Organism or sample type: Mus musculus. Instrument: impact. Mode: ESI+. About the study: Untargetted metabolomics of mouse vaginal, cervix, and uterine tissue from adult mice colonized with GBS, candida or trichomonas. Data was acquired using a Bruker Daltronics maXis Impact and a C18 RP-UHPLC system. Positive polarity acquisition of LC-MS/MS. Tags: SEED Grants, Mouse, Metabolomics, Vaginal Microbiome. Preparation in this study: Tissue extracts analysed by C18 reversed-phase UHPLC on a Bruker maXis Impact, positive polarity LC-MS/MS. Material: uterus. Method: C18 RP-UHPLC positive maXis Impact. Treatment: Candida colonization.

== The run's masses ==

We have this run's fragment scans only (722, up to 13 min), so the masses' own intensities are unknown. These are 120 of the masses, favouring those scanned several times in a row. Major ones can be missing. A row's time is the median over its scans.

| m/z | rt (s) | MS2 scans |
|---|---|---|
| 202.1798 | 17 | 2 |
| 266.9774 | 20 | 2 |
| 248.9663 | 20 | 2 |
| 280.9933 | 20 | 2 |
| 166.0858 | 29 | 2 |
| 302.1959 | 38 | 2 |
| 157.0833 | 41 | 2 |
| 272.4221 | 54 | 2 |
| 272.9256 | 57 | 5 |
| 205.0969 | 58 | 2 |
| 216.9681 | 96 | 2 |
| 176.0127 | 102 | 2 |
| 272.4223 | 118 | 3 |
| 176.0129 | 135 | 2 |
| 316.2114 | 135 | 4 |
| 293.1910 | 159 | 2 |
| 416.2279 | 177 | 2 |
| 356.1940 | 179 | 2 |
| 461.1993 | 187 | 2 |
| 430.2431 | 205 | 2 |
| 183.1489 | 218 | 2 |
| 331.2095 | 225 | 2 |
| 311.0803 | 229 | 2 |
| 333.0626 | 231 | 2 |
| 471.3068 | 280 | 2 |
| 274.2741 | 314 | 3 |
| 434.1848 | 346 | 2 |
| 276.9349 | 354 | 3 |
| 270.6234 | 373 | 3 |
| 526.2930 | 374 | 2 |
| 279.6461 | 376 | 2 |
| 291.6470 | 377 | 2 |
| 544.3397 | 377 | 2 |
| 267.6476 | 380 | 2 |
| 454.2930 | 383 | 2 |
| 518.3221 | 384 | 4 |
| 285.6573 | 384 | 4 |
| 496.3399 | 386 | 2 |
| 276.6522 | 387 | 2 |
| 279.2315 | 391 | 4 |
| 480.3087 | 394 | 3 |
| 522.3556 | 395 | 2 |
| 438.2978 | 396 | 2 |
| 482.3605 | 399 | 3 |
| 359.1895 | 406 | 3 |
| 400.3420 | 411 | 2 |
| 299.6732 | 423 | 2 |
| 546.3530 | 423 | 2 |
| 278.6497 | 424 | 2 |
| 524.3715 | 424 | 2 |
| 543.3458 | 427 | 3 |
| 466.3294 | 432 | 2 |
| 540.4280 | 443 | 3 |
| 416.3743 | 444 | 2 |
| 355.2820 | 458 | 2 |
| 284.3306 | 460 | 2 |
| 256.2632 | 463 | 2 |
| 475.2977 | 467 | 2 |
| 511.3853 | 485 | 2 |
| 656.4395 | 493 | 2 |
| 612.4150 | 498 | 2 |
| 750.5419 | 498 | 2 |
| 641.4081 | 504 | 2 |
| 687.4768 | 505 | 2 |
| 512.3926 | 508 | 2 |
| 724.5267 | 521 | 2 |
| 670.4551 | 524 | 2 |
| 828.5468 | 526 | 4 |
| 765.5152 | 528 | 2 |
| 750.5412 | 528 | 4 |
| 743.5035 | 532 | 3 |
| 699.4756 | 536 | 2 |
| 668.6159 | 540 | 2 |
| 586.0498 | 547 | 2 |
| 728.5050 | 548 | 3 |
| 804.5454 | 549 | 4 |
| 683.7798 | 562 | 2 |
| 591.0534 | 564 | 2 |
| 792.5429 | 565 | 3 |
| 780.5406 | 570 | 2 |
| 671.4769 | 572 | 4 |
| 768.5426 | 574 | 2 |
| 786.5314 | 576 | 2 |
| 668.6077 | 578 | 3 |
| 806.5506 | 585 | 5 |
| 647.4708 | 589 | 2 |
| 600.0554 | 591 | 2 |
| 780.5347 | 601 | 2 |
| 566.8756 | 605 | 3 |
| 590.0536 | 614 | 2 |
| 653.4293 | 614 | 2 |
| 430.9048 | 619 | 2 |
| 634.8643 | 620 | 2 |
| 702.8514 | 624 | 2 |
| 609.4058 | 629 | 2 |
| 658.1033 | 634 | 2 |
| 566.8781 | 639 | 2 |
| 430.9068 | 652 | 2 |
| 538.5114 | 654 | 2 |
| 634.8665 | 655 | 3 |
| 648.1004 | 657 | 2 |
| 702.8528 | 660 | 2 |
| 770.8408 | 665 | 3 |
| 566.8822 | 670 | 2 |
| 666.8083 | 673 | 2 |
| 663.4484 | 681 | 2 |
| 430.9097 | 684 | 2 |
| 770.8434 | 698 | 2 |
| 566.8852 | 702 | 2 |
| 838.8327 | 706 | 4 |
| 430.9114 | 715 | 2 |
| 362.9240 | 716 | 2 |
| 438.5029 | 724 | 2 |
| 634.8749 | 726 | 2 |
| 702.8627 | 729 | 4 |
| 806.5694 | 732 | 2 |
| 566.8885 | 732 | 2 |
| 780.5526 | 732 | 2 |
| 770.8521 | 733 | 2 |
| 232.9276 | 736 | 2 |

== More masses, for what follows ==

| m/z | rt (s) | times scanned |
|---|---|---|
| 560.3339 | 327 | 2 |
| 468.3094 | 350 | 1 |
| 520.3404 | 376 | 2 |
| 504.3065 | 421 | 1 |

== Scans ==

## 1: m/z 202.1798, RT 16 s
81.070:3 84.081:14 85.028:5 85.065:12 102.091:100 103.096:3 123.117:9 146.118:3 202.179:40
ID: Characteristic ions: 84.081 tetrahydropyridinium (piperidine type). 4-Hydroxy-1-(2-hydroxyethyl)-2,2,6,6-tetramethylpiperidine, C11H23NO2, [M+H]+, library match (level 2). SMILES CC1(C)CC(O)CC(C)(C)N1CCO

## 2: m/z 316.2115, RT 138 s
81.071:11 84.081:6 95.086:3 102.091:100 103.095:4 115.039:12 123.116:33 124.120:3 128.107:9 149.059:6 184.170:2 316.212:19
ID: Ion C16H30NO5+, likely [M+H]+ of C16H29NO5; structure open. Estimated probability 0.91. Class: Fatty Acyls.
Chance of each structure for C16H29NO5 [M+H]+: COC(=O)CCC(=O)OCCN1C(C)(C)CC(O)CC1(C)C, p=11%; CC1(C)CC(OC(=O)CCCC(=O)O)CC(C)(C)N1CCO (in silico), p=3%; COC(=O)CCC(=O)OC1CC(C)(C)N(CCO)C(C)(C)C1 (in silico), p=3%; none of these, p=83%

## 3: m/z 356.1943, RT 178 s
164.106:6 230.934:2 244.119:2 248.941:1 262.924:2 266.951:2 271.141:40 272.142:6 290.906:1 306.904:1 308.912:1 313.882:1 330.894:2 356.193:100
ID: Ion C18H27N3NaO3+, likely [M+Na]+ of C18H27N3O3; structure open. This ion alone may not settle the call. Estimated probability 0.85.

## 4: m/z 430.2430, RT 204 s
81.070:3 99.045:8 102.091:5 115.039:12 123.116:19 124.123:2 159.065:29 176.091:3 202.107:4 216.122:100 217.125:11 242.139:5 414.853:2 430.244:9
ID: Likely COC(=O)CCC(=O)OCCN1C(C)(C)CC(OC(=O)CCC(=O)OC)CC1(C)C (C21H35NO8, [M+H]+). Estimated probability 0.78. Class: Carboxylic acids and derivatives.
Chance of each structure for C21H35NO8 [M+H]+: COC(=O)CCC(=O)OCCN1C(C)(C)CC(OC(=O)CCC(=O)OC)CC1(C)C, p=78%; none of these, p=22%

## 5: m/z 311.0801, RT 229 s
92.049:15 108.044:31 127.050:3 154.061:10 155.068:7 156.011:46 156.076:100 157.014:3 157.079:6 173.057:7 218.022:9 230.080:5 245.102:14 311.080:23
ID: Likely Sulfadimethoxine, COc1cc(NS(=O)(=O)c2ccc(N)cc2)nc(OC)n1 (C12H14N4O4S, [M+H]+). Estimated probability 0.79. Class: Benzene and substituted derivatives.
Chance of each structure for C12H14N4O4S [M+H]+: Sulfadimethoxine, COc1cc(NS(=O)(=O)c2ccc(N)cc2)nc(OC)n1, p=79%; sulphamoprine, COc1cc(OC)nc(NS(=O)(=O)c2ccc(N)cc2)n1, p=9%; Sulfadoxine, COc1ncnc(NS(=O)(=O)c2ccc(N)cc2)c1OC, p=5%; none of these, p=7%

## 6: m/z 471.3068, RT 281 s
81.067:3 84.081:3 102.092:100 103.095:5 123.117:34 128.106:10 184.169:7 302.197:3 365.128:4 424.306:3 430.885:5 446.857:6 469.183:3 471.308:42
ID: Ion C24H43N2O7+, likely [M+H]+ of C24H42N2O7; structure open. Estimated probability 0.79.

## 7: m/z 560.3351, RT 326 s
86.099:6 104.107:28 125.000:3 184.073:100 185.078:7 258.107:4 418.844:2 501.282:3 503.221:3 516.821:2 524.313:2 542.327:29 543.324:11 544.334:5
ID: Probably LPC 20:4;O, C28H50NO8P, as [M+H]+. This scan alone may not settle the call. Estimated probability 0.76.

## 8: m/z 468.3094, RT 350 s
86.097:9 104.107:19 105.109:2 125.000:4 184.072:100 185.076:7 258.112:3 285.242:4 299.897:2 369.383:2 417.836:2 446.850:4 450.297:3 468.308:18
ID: Level 3: LPC 14:0 | C22H46NO7P | [M+H]+.

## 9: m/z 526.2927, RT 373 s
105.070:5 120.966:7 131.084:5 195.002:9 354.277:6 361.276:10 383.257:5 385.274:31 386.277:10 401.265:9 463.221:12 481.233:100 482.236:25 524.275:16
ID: lysophosphatidylethanolamine; LPE 22:6; C27H44NO7P; [M+H]+. The chain is known only by its carbons and double bonds.

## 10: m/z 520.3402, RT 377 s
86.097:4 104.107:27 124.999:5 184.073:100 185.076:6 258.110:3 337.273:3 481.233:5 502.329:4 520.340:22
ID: Lipid: LPC 18:2 (C26H50NO7P, [M+H]+). The chain is known only by its carbons and double bonds.

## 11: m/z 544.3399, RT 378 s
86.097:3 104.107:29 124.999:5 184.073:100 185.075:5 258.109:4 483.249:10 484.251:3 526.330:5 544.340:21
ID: Assigned ions: 184.073 C5H15NO4P+, 124.999 C2H6O4P+, 104.107 C5H14NO+. Fragments are those of a lysophosphatidylcholine. Mass fits LPC 20:4, C28H50NO7P, as [M+H]+. Double-bond position and branching are not determined.

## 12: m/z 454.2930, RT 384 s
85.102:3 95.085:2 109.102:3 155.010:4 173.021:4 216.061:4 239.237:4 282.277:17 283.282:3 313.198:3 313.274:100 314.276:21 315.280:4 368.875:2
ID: Level 3: LPE 16:0 | C21H44NO7P | [M+H]+.

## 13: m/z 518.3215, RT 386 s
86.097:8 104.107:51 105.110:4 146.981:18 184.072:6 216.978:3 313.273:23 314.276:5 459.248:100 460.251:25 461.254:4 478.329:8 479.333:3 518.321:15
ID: Losses: C3H9N (trimethylamine) to 459.248. Characteristic ions: 104.107 choline. Level 3: C24H50NO7P | [M+Na]+ | LPC 16:0 or isomer. Branching and the place of the chain on the backbone are not determined. (lysophosphatidylcholine)

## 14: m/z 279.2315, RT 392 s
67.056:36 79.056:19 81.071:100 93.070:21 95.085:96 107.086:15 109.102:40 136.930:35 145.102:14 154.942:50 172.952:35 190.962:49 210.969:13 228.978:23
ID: Peaks explained: 95.085 C7H11+, 81.071 C6H9+. Probably FA 17:3 methyl ester, C18H30O2, as [M+H]+. Estimated probability 0.71.

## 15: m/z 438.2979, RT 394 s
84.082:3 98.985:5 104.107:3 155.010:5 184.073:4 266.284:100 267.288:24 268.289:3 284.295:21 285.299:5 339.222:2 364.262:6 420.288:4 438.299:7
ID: Tentative: LPE O-16:1 (C21H44NO6P, [M+H]+). Belongs to ether lysophosphatidylethanolamine.

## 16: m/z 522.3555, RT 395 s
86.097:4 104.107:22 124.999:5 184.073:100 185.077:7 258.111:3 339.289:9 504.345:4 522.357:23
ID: Fragments: 184.073 C5H15NO4P+, 104.107 C5H14NO+. lysophosphatidylcholine; LPC 18:1; C26H52NO7P; [M+H]+. Double-bond position and branching are not determined.

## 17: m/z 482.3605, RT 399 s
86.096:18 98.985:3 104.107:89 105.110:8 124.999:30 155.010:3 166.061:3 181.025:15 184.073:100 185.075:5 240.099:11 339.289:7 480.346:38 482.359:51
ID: Tentative: LPC O-16:0 (C24H52NO6P, [M+H]+). Compound class: ether lysophosphatidylcholine.

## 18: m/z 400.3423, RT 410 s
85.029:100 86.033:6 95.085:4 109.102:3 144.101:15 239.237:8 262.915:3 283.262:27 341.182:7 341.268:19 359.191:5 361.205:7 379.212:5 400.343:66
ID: Fragment formulas: 341.268 C20H37O4+, 283.262 C18H35O2+, 144.101 C7H14NO2+, 85.029 C4H5O2+. Lipid: CAR 16:0 (C23H45NO4, [M+H]+). Branching and the place of the chain on the backbone are not determined.

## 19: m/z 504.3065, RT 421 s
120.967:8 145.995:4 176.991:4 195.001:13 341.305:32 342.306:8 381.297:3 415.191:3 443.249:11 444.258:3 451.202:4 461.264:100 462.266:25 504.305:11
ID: C23H48NO7P, seen as [M+Na]+: LPE 18:0. (lysophosphatidylethanolamine)

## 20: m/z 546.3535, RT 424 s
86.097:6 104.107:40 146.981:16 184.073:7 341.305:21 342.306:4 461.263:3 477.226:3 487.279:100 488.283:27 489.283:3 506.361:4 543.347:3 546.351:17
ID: Losses: C3H9N (trimethylamine) to 487.279. Diagnostic: 104.107 choline. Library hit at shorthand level: LPC 18:0 | C26H54NO7P | [M+Na]+. Branching and the place of the chain on the backbone are not determined. Class: lysophosphatidylcholine.

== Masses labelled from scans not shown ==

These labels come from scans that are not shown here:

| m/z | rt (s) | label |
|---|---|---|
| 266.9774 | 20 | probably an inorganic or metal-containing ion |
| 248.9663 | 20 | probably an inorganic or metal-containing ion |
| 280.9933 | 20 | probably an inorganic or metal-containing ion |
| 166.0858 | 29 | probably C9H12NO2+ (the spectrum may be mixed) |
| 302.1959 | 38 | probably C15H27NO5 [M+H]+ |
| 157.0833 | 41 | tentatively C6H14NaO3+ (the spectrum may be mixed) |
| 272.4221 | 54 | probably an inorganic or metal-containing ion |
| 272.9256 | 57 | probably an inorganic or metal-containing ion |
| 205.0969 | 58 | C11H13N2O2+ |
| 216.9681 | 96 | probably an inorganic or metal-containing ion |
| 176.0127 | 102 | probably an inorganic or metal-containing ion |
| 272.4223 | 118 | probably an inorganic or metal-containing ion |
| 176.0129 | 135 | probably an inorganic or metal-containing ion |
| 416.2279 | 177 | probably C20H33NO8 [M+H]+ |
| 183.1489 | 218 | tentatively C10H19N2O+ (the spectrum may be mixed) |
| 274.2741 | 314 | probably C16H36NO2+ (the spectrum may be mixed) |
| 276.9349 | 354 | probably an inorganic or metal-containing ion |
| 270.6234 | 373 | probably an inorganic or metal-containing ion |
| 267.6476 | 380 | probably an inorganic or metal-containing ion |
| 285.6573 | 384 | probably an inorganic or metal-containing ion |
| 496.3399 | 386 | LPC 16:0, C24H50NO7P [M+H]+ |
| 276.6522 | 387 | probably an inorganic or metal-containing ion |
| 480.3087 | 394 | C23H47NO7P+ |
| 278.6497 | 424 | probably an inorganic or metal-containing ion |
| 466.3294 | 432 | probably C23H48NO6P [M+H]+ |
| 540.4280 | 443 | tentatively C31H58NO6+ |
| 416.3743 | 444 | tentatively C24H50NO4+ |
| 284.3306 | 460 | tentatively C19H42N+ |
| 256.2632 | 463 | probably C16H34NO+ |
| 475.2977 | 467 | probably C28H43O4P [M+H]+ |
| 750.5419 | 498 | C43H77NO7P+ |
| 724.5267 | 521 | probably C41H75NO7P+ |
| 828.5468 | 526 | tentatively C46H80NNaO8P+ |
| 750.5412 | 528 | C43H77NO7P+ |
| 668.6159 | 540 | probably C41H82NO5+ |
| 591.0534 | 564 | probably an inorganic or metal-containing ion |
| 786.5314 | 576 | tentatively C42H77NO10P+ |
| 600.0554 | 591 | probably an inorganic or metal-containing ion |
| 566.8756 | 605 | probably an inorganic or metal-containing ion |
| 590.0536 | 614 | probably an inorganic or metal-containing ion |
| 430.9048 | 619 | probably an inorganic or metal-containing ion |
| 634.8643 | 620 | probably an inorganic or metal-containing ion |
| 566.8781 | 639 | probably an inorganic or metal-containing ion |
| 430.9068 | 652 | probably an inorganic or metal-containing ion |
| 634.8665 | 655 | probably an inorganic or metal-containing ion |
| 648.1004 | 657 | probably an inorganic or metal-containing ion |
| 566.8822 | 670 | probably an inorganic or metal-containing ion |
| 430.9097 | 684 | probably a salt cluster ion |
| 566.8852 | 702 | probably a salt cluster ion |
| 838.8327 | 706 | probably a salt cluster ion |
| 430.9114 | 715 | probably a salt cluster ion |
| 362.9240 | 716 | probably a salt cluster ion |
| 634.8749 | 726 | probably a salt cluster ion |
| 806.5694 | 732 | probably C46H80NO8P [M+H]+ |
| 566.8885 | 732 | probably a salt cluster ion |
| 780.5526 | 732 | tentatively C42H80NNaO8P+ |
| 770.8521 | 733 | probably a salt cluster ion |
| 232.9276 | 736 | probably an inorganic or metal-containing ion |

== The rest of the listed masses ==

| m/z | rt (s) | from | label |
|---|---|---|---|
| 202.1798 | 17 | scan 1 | putatively 4-Hydroxy-1-(2-hydroxyethyl)-2,2,6,6-tetramethylpiperidine, C11H23NO2 [M+H]+, usually a lab contaminant |
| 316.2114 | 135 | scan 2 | probably C16H29NO5 [M+H]+ |
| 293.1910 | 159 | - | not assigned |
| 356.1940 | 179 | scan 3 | probably C18H27N3O3 [M+Na]+ |
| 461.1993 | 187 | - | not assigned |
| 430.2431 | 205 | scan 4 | likely COC(=O)CCC(=O)OCCN1C(C)(C)CC(OC(=O)CCC(=O)OC)CC1(C)C, C21H35NO8 [M+H]+, usually a lab contaminant |
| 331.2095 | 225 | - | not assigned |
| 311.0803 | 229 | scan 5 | likely Sulfadimethoxine, C12H14N4O4S [M+H]+, often an added standard |
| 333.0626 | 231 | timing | probably [M+Na]+ of the molecule that gives 311.0803 (likely Sulfadimethoxine), often an added standard |
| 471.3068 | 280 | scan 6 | probably C24H42N2O7 [M+H]+ |
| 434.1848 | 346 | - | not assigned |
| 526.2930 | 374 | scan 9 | LPE 22:6, C27H44NO7P [M+H]+ |
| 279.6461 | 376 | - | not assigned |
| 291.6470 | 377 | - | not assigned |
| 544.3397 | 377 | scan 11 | LPC 20:4, C28H50NO7P [M+H]+ |
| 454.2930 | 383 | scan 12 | LPE 16:0, C21H44NO7P [M+H]+ |
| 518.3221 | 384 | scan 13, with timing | probably [M+Na]+ of the molecule that gives 496.3399 (LPC 16:0) |
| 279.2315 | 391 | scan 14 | likely FA 17:3 methyl ester, C18H30O2 [M+H]+ |
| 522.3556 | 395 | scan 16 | LPC 18:1, C26H52NO7P [M+H]+ |
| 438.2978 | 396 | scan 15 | tentatively LPE O-16:1 or an isomer, C21H44NO6P [M+H]+ |
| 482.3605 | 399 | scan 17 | tentatively LPC O-16:0 or an isomer, C24H52NO6P [M+H]+ |
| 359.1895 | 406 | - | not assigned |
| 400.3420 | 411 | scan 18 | CAR 16:0, C23H45NO4 [M+H]+ |
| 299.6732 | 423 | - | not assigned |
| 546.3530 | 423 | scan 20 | putatively LPC 18:0, C26H54NO7P [M+Na]+ |
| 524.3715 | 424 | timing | probably [M+H]+ of the molecule that gives 546.3530 (putatively LPC 18:0) |
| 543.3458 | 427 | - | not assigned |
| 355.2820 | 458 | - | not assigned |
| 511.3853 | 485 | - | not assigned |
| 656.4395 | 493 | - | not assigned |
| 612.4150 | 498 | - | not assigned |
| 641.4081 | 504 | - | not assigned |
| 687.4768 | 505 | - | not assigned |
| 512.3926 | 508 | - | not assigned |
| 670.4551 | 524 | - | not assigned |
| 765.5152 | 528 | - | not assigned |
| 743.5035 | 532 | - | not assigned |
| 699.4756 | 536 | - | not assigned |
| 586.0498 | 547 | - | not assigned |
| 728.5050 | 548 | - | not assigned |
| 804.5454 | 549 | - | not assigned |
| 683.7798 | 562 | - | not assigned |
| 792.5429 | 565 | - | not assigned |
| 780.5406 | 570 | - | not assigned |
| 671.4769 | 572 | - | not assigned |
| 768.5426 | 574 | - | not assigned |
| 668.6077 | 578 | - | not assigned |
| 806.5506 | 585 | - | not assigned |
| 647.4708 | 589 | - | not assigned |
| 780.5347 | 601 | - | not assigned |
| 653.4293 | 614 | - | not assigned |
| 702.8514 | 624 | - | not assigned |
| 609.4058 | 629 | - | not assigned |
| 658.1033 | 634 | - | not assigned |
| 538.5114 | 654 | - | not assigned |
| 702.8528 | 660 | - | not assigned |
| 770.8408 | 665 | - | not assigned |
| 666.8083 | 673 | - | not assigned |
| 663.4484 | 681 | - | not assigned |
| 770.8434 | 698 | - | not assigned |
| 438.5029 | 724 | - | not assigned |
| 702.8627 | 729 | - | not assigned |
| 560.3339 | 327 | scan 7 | likely LPC 20:4;O, C28H50NO8P [M+H]+ |
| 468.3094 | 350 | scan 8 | LPC 14:0, C22H46NO7P [M+H]+ |
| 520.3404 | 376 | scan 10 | LPC 18:2, C26H50NO7P [M+H]+ |
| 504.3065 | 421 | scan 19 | putatively LPE 18:0, C23H48NO7P [M+Na]+ |

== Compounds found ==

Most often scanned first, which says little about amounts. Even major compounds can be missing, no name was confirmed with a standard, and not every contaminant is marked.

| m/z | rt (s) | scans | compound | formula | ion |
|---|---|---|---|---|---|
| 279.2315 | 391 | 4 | likely FA 17:3 methyl ester | C18H30O2 | [M+H]+ |
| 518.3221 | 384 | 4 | LPC 16:0 | C24H50NO7P | probably [M+Na]+ |
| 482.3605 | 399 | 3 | tentatively LPC O-16:0 or an isomer | C24H52NO6P | [M+H]+ |
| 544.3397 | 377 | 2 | LPC 20:4 | C28H50NO7P | [M+H]+ |
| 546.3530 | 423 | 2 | putatively LPC 18:0 | C26H54NO7P | [M+Na]+ |
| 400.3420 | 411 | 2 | CAR 16:0 | C23H45NO4 | [M+H]+ |
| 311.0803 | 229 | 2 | likely Sulfadimethoxine, often an added standard | C12H14N4O4S | [M+H]+ |
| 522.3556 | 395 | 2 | LPC 18:1 | C26H52NO7P | [M+H]+ |
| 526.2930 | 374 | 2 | LPE 22:6 | C27H44NO7P | [M+H]+ |
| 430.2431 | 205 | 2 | likely COC(=O)CCC(=O)OCCN1C(C)(C)CC(OC(=O)CCC(=O)OC)CC1(C)C, usually a lab contaminant | C21H35NO8 | [M+H]+ |
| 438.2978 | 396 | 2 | tentatively LPE O-16:1 or an isomer | C21H44NO6P | [M+H]+ |
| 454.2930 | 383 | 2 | LPE 16:0 | C21H44NO7P | [M+H]+ |
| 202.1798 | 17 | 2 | putatively 4-Hydroxy-1-(2-hydroxyethyl)-2,2,6,6-tetramethylpiperidine, usually a lab contaminant | C11H23NO2 | [M+H]+ |
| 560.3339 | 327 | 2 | likely LPC 20:4;O | C28H50NO8P | [M+H]+ |
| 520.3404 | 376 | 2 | LPC 18:2 | C26H50NO7P | [M+H]+ |
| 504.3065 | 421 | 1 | putatively LPE 18:0 | C23H48NO7P | [M+Na]+ |
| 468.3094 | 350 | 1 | LPC 14:0 | C22H46NO7P | [M+H]+ |